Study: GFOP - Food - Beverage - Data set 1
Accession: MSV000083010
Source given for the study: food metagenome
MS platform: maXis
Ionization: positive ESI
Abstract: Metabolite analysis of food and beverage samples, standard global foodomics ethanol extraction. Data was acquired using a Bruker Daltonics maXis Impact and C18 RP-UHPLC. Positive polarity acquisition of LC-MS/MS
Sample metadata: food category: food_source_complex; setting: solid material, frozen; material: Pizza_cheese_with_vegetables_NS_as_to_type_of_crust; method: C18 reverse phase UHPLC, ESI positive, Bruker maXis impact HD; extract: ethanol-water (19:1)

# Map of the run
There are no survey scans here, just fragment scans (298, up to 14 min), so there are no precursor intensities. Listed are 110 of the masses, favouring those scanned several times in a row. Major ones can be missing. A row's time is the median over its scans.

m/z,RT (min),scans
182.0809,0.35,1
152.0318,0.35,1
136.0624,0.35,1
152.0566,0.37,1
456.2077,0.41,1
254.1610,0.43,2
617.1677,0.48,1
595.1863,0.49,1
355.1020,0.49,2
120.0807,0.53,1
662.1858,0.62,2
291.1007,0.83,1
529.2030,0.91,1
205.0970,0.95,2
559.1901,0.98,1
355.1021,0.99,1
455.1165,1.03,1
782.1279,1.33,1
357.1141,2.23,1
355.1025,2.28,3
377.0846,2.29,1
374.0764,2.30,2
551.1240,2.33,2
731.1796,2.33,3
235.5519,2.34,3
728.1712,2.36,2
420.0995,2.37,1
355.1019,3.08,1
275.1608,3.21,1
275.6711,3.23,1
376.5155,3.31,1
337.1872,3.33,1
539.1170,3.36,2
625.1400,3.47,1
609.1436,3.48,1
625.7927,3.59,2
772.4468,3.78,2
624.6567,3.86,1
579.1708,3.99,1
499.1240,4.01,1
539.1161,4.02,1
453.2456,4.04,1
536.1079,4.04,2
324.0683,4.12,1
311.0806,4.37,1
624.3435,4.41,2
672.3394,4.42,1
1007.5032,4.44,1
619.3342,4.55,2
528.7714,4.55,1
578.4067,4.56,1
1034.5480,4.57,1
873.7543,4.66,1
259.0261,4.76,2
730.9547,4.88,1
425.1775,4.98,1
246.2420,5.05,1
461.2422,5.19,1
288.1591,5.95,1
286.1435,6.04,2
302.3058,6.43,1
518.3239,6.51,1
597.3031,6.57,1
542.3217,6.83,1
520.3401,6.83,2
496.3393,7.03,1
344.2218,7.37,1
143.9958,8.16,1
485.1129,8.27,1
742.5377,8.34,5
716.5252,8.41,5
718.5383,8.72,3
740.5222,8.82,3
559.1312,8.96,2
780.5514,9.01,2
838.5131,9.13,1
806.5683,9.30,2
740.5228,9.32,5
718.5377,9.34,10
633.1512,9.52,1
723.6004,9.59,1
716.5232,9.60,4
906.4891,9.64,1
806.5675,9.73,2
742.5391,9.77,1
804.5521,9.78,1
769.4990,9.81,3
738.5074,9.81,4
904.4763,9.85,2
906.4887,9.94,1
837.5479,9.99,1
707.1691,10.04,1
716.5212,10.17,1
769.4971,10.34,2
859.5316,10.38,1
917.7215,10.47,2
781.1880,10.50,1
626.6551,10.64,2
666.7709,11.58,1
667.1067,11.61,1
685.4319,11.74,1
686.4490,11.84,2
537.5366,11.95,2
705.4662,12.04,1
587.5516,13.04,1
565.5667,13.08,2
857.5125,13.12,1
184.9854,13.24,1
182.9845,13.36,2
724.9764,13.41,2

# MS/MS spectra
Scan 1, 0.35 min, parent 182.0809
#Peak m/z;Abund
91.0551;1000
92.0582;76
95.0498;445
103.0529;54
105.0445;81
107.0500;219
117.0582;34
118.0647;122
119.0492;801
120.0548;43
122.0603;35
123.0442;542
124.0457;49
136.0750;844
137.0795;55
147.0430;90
Level 2: Tyrosine | C9H11NO3 | [M+H]+ | NC(Cc1ccc(O)cc1)C(=O)O. (Organic acids and derivatives > Carboxylic acids and derivatives).
Fragment ions: m/z 147.0430 C9H7O2+ (H2O + NH3 lost); m/z 136.0750 C8H10NO+ tyrosine immonium; m/z 123.0442 C7H7O2+ (C2H5NO lost); m/z 119.0492 C8H7O+ (CH5NO2 lost); m/z 118.0647 C8H8N+ (CH2O2 + H2O lost); m/z 107.0500 C7H7O+ hydroxybenzyl; m/z 95.0498 C6H7O+ from *c1ccc(O)cc1; m/z 91.0551 C7H7+ benzyl/tropylium

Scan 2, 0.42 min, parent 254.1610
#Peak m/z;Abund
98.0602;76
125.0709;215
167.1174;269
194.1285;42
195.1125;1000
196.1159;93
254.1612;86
[M+H]+ of C11H19N5O2; a weak lead is Verpacamide A, NC(N)=NCCCC1NC(=O)C2CCCN2C1=O or something close to it. Class: Carboxylic acids and derivatives.
Fragment ions: m/z 254.1612 C11H20N5O2+ (precursor); m/z 195.1125 C10H15N2O2+ (CH5N3 lost); m/z 194.1285 C10H16N3O+ (CH4N2O lost); m/z 167.1174 C9H15N2O+ (C2H5N3O lost); m/z 125.0709 C6H9N2O+ (C5H11N3O lost); m/z 98.0602 C5H8NO+ (C6H12N4O lost)

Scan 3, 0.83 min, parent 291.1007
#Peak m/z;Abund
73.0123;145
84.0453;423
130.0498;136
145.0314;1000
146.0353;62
Tentatively CC=CSCC(NC(=O)CCC(N)C(=O)O)C(=O)O (C11H18N2O5S, [M+H]+). Class: Carboxylic acids and derivatives. A better scan would help confirm this.
Fragment ions: m/z 145.0314 C6H9O2S+ (C5H10N2O3 lost); m/z 130.0498 C5H8NO3+ (C6H11NO2S lost); m/z 84.0453 C4H6NO+
Candidates for C11H18N2O5S [M+H]+, with the chance of each: CC=CSCC(NC(=O)CCC(N)C(=O)O)C(=O)O 60%; not listed 40%

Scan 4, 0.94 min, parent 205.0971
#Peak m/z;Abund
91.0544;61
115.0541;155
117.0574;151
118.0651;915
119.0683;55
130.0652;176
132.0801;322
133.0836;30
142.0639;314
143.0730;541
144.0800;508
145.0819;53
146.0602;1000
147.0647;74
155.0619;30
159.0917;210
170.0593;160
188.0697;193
Neutral formula C11H12N2O2 ([M+H]+); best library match Tryptophan, SMILES C(=O)(O)C(N)Cc1c[nH]c2ccccc12. A positional isomer or stereoisomer could give the same spectrum. Class: Indoles and derivatives.
Fragment ions: m/z 188.0697 C11H10NO2+ (NH3 lost); m/z 170.0593 C11H8NO+ (H2O + NH3 lost); m/z 159.0917 C10H11N2+ tryptophan immonium; m/z 146.0602 C9H8NO+ (C2H5NO lost); m/z 144.0800 C10H10N+ (CH3NO2 lost); m/z 143.0730 C10H9N+•; m/z 132.0801 C9H10N+ from *Cc1c[nH]c2ccccc12; m/z 130.0652 C9H8N+ indolylmethyl (quinolinium); m/z 118.0651 C8H8N+ from *c1c[nH]c2ccccc12; m/z 117.0574 C8H7N+•; m/z 115.0541 C9H7+ (C2H6N2O2 lost); m/z 91.0544 C7H7+ (C4H6N2O2 lost)

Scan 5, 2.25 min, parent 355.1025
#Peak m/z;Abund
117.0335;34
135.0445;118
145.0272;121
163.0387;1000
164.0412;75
C16H18O9, seen as [M+H]+. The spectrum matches Chlorogenic Acid, O=C(C=Cc1ccc(O)c(O)c1)OC1CC(O)(C(=O)O)CC(O)C1O (MSI level 2). Could also be Cryptochlorogenic acid (O=C(C=Cc1ccc(O)c(O)c1)OC1C(O)CC(O)(C(=O)O)CC1O). Compound class: Organic oxygen compounds / Organooxygen compounds.
Fragment ions: m/z 163.0387 C9H7O3+ (C7H12O6 lost); m/z 135.0445 C8H7O2+; m/z 117.0335 C8H5O+

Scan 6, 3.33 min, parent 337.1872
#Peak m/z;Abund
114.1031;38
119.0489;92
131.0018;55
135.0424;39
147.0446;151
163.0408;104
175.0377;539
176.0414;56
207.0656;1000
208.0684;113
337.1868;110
Tentatively Sinapoylagmatine, COc1cc(C=CC(=O)NCCCCN=C(N)N)cc(OC)c1O (C16H24N4O4, [M+H]+). Class: Cinnamic acids and derivatives.
Fragment ions: m/z 337.1868 C16H25N4O4+ (precursor); m/z 207.0656 C11H11O4+ (C5H14N4 lost); m/z 175.0377 C8H5N3O2+•; m/z 147.0446 C9H7O2+ (C7H18N4O2 lost); m/z 119.0489 C8H7O+
Candidates for C16H24N4O4 [M+H]+, with the chance of each: Sinapoylagmatine, COc1cc(C=CC(=O)NCCCCN=C(N)N)cc(OC)c1O 65%; not listed 35%

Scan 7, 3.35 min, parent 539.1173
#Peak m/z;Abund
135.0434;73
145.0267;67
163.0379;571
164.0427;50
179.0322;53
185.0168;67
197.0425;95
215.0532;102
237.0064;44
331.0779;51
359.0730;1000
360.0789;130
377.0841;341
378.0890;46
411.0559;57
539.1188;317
Isochlorogenic acid A, O=C(C=Cc1ccc(O)c(O)c1)OC1CC(O)(C(=O)O)CC(OC(=O)C=Cc2ccc(O)c(O)c2)C1O or a close isomer (C25H24O12, [M+Na]+).
Fragment ions: m/z 539.1188 C25H24NaO12+ (precursor); m/z 411.0559 C17H15O12+ (C8H9Na lost); m/z 377.0841 C16H18NaO9+ (C9H6O3 lost); m/z 359.0730 C16H16NaO8+ (C9H8O4 lost); m/z 331.0779 C15H16NaO7+; m/z 215.0532 C7H12NaO6+; m/z 197.0425 C7H10NaO5+; m/z 179.0322 C7H8NaO4+; m/z 163.0379 C9H7O3+; m/z 145.0267 C7H6NaO2+; m/z 135.0434 C8H7O2+
Candidates for C25H24O12 [M+Na]+, with the chance of each: Isochlorogenic acid A, O=C(C=Cc1ccc(O)c(O)c1)OC1CC(O)(C(=O)O)CC(OC(=O)C=Cc2ccc(O)c(O)c2)C1O 14%; O=C(C=Cc1ccc(O)c(O)c1)OC1CC(OC(=O)C=Cc2ccc(O)c(O)c2)C(O)C(O)(C(=O)O)C1 12%; 1,4-Dicaffeoylquinic acid, O=C(C=Cc1ccc(O)c(O)c1)OC1C(O)CC(OC(=O)C=Cc2ccc(O)c(O)c2)(C(=O)O)CC1O 9%; O=C(C=Cc1ccc(O)c(O)c1)OC1CCC(OC(=O)C=Cc2ccc(O)c(O)c2)(C(=O)O)C(O)C1O 6%; O=C(C=Cc1ccc(O)c(O)c1)OC1CC(O)(C(=O)O)CC(O)C1OC(=O)C=Cc1cccc(O)c1O 5%; not listed 54%

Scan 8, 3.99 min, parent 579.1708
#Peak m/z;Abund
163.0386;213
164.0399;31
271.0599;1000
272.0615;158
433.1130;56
[M+H]+ of C27H30O14; a weak lead is Isorhoifolin, CC1OC(OCC2OC(Oc3cc(O)c4c(=O)cc(-c5ccc(O)cc5)oc4c3)C(O)C(O)C2O)C(O)C(O)C1O or something close to it.
Fragment ions: m/z 433.1130 C21H21O10+ (C6H10O4 lost); m/z 271.0599 C15H11O5+; m/z 163.0386 C9H7O3+

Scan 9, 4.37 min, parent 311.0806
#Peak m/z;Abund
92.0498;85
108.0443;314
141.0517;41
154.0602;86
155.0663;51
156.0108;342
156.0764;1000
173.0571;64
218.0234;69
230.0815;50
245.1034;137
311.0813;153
[M+H]+ of C12H14N4O4S, probably Sulfadimethoxine, COc1cc(NS(=O)(=O)c2ccc(N)cc2)nc(OC)n1. Class: Benzene and substituted derivatives.
Fragment ions: m/z 311.0813 C12H15N4O4S+ (precursor); m/z 245.1034 C12H13N4O2+ (H2O2S lost); m/z 218.0234 C6H8N3O4S+ from *S(=O)(=O)Nc1cc(OC)nc(OC)n1; m/z 156.0764 C6H10N3O2+ from *Nc1cc(OC)nc(OC)n1; m/z 156.0108 C6H6NO2S+ from *S(=O)(=O)c1ccc(N)cc1; m/z 154.0602 C6H8N3O2+ from *Nc1cc(OC)nc(OC)n1; m/z 108.0443 C6H6NO+; m/z 92.0498 C6H6N+ from *c1ccc(N)cc1
Candidates for C12H14N4O4S [M+H]+, with the chance of each: Sulfadimethoxine, COc1cc(NS(=O)(=O)c2ccc(N)cc2)nc(OC)n1 79%; sulphamoprine, COc1cc(OC)nc(NS(=O)(=O)c2ccc(N)cc2)n1 9%; Sulfadoxine, COc1ncnc(NS(=O)(=O)c2ccc(N)cc2)c1OC 5%; not listed 7%

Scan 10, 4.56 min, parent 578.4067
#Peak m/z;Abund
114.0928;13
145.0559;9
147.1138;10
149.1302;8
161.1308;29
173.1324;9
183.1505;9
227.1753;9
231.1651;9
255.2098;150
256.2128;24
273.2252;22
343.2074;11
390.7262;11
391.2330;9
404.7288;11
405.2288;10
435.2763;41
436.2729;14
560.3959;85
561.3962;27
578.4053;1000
[M+H]+ of C33H55NO7; a weak lead is CC1CCC2(NC1)OC1CC3C4CCC5CC(OC6OC(CO)C(O)C(O)C6O)CCC5(C)C4CCC3(C)C1C2C or something close to it. Class: Steroids and steroid derivatives. A better scan would help confirm this.
Fragment ions: m/z 578.4053 C33H56NO7+ (precursor); m/z 560.3959 C33H54NO6+ (H2O lost); m/z 405.2288 C23H33O6+ (C10H23NO lost); m/z 255.2098 C19H27+; m/z 173.1324 C13H17+

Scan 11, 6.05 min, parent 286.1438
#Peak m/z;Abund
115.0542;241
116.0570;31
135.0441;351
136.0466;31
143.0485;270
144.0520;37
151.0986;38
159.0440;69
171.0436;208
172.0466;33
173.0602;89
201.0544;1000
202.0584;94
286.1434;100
C17H19NO3, seen as [M+H]+. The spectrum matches Piperine, O=C(C=CC=Cc1ccc2c(c1)OCO2)N1CCCCC1 (MSI level 2). Regioisomers cannot be ruled out by MS2. (Alkaloids and derivatives).
Fragment ions: m/z 286.1434 C17H20NO3+ (precursor); m/z 201.0544 C12H9O3+ from *C(=O)C=CC=Cc1ccc2c(c1)OCO2; m/z 173.0602 C11H9O2+ from *C=CC=Cc1ccc2c(c1)OCO2; m/z 171.0436 C11H7O2+ (C6H13NO lost); m/z 159.0440 C10H7O2+ (C7H13NO lost); m/z 143.0485 C10H7O+ (C7H13NO2 lost); m/z 135.0441 C8H7O2+ (C9H13NO lost); m/z 115.0542 C9H7+ (C8H13NO3 lost)

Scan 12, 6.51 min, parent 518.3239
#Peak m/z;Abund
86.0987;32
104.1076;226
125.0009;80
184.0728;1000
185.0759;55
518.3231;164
lysophosphatidylcholine; LPC 18:3; C26H48NO7P; [M+H]+. The chain is known only by its carbons and double bonds.
Fragment ions: m/z 518.3231 C26H49NO7P+ (precursor); m/z 184.0728 C5H15NO4P+; m/z 104.1076 C5H14NO+

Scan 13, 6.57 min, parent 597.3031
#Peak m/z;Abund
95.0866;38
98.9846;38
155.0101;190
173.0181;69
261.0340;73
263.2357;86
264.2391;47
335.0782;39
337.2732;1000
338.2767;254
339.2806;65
A weak lead: LPI 18:2, C27H49O12P, [M+H]+.
Fragment ions: m/z 337.2732 C21H37O3+; m/z 263.2357 C18H31O+; m/z 155.0101 C3H8O5P+

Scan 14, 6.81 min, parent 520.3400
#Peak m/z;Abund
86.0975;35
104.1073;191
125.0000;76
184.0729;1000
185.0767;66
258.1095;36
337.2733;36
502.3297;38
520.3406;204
lysophosphatidylcholine; LPC 18:2; C26H50NO7P; [M+H]+. The chain is known only by its carbons and double bonds.
Fragment ions: m/z 520.3406 C26H51NO7P+ (precursor); m/z 184.0729 C5H15NO4P+; m/z 125.0000 C2H6O4P+; m/z 104.1073 C5H14NO+

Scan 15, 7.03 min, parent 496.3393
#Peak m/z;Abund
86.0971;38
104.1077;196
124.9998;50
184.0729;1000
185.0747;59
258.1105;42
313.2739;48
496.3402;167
Fragments are those of a lysophosphatidylcholine. Mass fits LPC 16:0, C24H50NO7P, as [M+H]+.
Fragment ions: m/z 496.3402 C24H51NO7P+ (precursor); m/z 313.2739 C19H37O3+ (C5H14NO4P lost); m/z 258.1105 C8H21NO6P+; m/z 184.0729 C5H15NO4P+; m/z 124.9998 C2H6O4P+; m/z 104.1077 C5H14NO+

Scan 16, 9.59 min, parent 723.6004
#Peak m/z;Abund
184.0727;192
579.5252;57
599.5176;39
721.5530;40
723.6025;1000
A weak lead: PC O-31:0, C39H80NO7P, [M+NH4]+.
Fragment ions: m/z 723.6025 C39H84N2O7P+ (precursor); m/z 599.5176 C36H72O4P+; m/z 184.0727 C5H15NO4P+

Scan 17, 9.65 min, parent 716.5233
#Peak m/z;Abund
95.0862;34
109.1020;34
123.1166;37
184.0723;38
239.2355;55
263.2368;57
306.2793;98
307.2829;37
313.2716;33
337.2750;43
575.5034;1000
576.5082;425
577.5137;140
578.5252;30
Lipid: PE 34:2 (C39H74NO8P, [M+H]+). Only the total of carbons and double bonds is known.
Fragment ions: m/z 575.5034 C37H67O4+ (C2H8NO4P lost); m/z 337.2750 C21H37O3+; m/z 306.2793 C20H36NO+; m/z 263.2368 C18H31O+

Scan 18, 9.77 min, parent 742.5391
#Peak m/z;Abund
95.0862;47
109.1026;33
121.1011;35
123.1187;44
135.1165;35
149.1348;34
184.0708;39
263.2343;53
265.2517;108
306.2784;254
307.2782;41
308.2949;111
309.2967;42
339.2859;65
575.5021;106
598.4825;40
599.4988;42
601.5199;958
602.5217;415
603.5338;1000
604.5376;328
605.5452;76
Fragments are those of a phosphatidylethanolamine. Mass fits PE 36:3, C41H76NO8P, as [M+H]+.
Fragment ions: m/z 603.5338 C39H71O4+ (C2H6NO4P lost); m/z 601.5199 C39H69O4+ (C2H8NO4P lost); m/z 575.5021 C37H67O4+ (C4H10NO4P lost); m/z 308.2949 C20H38NO+; m/z 306.2784 C20H36NO+; m/z 265.2517 C18H33O+; m/z 95.0862 C7H11+

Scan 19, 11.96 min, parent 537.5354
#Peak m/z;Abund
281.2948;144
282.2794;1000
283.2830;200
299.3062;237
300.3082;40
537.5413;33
[M+H]+ of C34H68N2O2; a weak lead is N-[2-(hexadecanoylamino)ethyl]hexadecanamide, CCCCCCCCCCCCCCCC(=O)NCCNC(=O)CCCCCCCCCCCCCCC or something close to it. Class: Fatty Acyls.
Fragment ions: m/z 537.5413 C34H69N2O2+ (precursor); m/z 299.3062 C18H39N2O+; m/z 282.2794 C18H36NO+; m/z 281.2948 C18H37N2+

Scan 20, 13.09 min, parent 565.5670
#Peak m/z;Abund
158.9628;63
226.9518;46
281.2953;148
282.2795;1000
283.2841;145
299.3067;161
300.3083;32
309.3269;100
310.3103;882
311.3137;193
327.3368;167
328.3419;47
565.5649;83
[M+H]+ of C36H72N2O2; a weak lead is N-[2-(hexadecanoylamino)ethyl]octadecanamide, CCCCCCCCCCCCCCCCCC(=O)NCCNC(=O)CCCCCCCCCCCCCCC or something close to it. Class: Fatty Acyls.
Fragment ions: m/z 565.5649 C36H73N2O2+ (precursor); m/z 327.3368 C20H43N2O+; m/z 310.3103 C20H40NO+; m/z 309.3269 C20H41N2+; m/z 299.3067 C18H39N2O+; m/z 282.2795 C18H36NO+; m/z 281.2953 C18H37N2+

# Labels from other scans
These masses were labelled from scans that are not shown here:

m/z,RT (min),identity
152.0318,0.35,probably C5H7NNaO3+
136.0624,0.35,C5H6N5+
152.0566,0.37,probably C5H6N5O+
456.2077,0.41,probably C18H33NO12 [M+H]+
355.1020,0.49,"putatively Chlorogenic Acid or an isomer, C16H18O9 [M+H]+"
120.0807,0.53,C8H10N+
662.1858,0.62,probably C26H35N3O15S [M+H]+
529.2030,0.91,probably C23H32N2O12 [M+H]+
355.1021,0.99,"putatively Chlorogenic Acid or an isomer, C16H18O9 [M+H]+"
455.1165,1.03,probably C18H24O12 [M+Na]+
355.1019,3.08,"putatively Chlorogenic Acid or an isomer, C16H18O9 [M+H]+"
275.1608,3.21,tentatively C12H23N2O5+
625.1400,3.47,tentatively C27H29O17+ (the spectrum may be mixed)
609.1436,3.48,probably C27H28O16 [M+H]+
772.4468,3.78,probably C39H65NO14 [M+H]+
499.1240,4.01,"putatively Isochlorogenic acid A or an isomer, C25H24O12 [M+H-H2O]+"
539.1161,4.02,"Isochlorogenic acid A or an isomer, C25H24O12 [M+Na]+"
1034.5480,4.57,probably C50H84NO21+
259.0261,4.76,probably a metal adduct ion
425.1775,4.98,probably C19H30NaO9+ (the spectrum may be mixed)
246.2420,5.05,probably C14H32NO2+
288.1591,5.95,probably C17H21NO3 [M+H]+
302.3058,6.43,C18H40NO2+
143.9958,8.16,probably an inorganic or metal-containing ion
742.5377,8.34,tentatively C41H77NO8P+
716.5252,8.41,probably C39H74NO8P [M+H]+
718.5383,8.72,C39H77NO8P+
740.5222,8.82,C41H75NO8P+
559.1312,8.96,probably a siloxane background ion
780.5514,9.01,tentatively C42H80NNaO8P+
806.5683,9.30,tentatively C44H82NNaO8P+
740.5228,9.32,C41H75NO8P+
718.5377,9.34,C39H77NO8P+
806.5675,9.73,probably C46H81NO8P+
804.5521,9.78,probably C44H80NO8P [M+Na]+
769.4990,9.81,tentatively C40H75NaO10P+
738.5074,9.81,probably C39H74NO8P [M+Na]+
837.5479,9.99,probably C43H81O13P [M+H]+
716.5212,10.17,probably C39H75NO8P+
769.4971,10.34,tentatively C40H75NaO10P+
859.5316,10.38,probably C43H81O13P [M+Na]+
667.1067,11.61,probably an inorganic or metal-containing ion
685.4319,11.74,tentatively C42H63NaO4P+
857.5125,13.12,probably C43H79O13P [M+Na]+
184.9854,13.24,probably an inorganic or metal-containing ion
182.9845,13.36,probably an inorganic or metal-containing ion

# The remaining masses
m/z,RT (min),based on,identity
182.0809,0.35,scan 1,"putatively Tyrosine, C9H11NO3 [M+H]+"
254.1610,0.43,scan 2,"tentatively Verpacamide A or an isomer, C11H19N5O2 [M+H]+"
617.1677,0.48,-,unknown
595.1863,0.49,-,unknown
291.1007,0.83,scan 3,"tentatively CC=CSCC(NC(=O)CCC(N)C(=O)O)C(=O)O, C11H18N2O5S [M+H]+"
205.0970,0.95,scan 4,"putatively Tryptophan, C11H12N2O2 [M+H]+"
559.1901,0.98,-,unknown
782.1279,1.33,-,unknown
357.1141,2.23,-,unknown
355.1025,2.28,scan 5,"putatively Chlorogenic Acid or an isomer, C16H18O9 [M+H]+"
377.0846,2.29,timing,probably [M+Na]+ of the molecule that gives 355.1025 (putatively Chlorogenic Acid or an isomer)
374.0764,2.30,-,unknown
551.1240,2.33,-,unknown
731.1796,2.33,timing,probably [2M+Na]+ of the molecule that gives 355.1025 (putatively Chlorogenic Acid or an isomer)
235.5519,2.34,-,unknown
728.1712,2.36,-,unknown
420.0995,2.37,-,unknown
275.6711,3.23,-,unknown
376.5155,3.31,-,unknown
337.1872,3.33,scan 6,"tentatively Sinapoylagmatine, C16H24N4O4 [M+H]+"
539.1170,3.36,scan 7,"Isochlorogenic acid A or an isomer, C25H24O12 [M+Na]+"
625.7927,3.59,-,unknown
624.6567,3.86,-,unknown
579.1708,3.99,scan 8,"tentatively Isorhoifolin or an isomer, C27H30O14 [M+H]+"
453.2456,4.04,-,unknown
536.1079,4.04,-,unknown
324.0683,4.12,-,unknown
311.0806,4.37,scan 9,"likely Sulfadimethoxine, C12H14N4O4S [M+H]+, often an added standard"
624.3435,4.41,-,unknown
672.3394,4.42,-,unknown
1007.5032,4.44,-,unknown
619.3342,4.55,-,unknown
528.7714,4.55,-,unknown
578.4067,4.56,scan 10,"tentatively CC1CCC2(NC1)OC1CC3C4CCC5CC(OC6OC(CO)C(O)C(O)C6O)CCC5(C)C4CCC3(C)C1C2C or an isomer, C33H55NO7 [M+H]+"
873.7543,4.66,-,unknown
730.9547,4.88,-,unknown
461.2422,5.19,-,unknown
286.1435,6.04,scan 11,"putatively Piperine, C17H19NO3 [M+H]+"
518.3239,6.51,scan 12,"LPC 18:3, C26H48NO7P [M+H]+"
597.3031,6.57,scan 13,"tentatively LPI 18:2, C27H49O12P [M+H]+"
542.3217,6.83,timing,probably [M+Na]+ of the molecule that gives 520.3401 (LPC 18:2)
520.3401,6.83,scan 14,"LPC 18:2, C26H50NO7P [M+H]+"
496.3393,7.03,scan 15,"LPC 16:0, C24H50NO7P [M+H]+"
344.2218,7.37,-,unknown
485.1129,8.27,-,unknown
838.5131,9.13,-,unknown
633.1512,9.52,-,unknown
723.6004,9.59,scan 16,"tentatively PC O-31:0, C39H80NO7P [M+NH4]+"
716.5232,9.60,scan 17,"PE 34:2, C39H74NO8P [M+H]+"
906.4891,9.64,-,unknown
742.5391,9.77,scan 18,"PE 36:3, C41H76NO8P [M+H]+"
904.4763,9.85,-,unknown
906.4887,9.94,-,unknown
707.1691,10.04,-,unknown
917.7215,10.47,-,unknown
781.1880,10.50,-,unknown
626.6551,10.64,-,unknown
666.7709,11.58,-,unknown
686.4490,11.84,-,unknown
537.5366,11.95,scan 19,"tentatively N-[2-(hexadecanoylamino)ethyl]hexadecanamide or an isomer, C34H68N2O2 [M+H]+, usually a lab contaminant"
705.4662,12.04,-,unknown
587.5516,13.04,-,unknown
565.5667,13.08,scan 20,"tentatively N-[2-(hexadecanoylamino)ethyl]octadecanamide or an isomer, C36H72N2O2 [M+H]+, usually a lab contaminant"
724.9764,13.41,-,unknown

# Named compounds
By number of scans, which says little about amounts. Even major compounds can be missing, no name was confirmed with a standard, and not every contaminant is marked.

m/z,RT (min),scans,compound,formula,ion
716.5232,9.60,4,PE 34:2,C39H74NO8P,[M+H]+
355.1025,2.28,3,putatively Chlorogenic Acid or an isomer,C16H18O9,[M+H]+
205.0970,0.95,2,putatively Tryptophan,C11H12N2O2,[M+H]+
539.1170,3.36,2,Isochlorogenic acid A or an isomer,C25H24O12,[M+Na]+
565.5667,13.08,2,"tentatively N-[2-(hexadecanoylamino)ethyl]octadecanamide or an isomer, usually a lab contaminant",C36H72N2O2,[M+H]+
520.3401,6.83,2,LPC 18:2,C26H50NO7P,[M+H]+
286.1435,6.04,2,putatively Piperine,C17H19NO3,[M+H]+
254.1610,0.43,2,tentatively Verpacamide A or an isomer,C11H19N5O2,[M+H]+
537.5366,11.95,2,"tentatively N-[2-(hexadecanoylamino)ethyl]hexadecanamide or an isomer, usually a lab contaminant",C34H68N2O2,[M+H]+
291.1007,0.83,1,tentatively CC=CSCC(NC(=O)CCC(N)C(=O)O)C(=O)O,C11H18N2O5S,[M+H]+
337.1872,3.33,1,tentatively Sinapoylagmatine,C16H24N4O4,[M+H]+
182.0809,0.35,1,putatively Tyrosine,C9H11NO3,[M+H]+
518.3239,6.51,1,LPC 18:3,C26H48NO7P,[M+H]+
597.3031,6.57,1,tentatively LPI 18:2,C27H49O12P,[M+H]+
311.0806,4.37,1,"likely Sulfadimethoxine, often an added standard",C12H14N4O4S,[M+H]+
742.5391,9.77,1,PE 36:3,C41H76NO8P,[M+H]+
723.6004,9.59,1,tentatively PC O-31:0,C39H80NO7P,[M+NH4]+
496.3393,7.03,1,LPC 16:0,C24H50NO7P,[M+H]+
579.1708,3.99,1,tentatively Isorhoifolin or an isomer,C27H30O14,[M+H]+
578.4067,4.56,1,tentatively CC1CCC2(NC1)OC1CC3C4CCC5CC(OC6OC(CO)C(O)C(O)C6O)CCC5(C)C4CCC3(C)C1C2C or an isomer,C33H55NO7,[M+H]+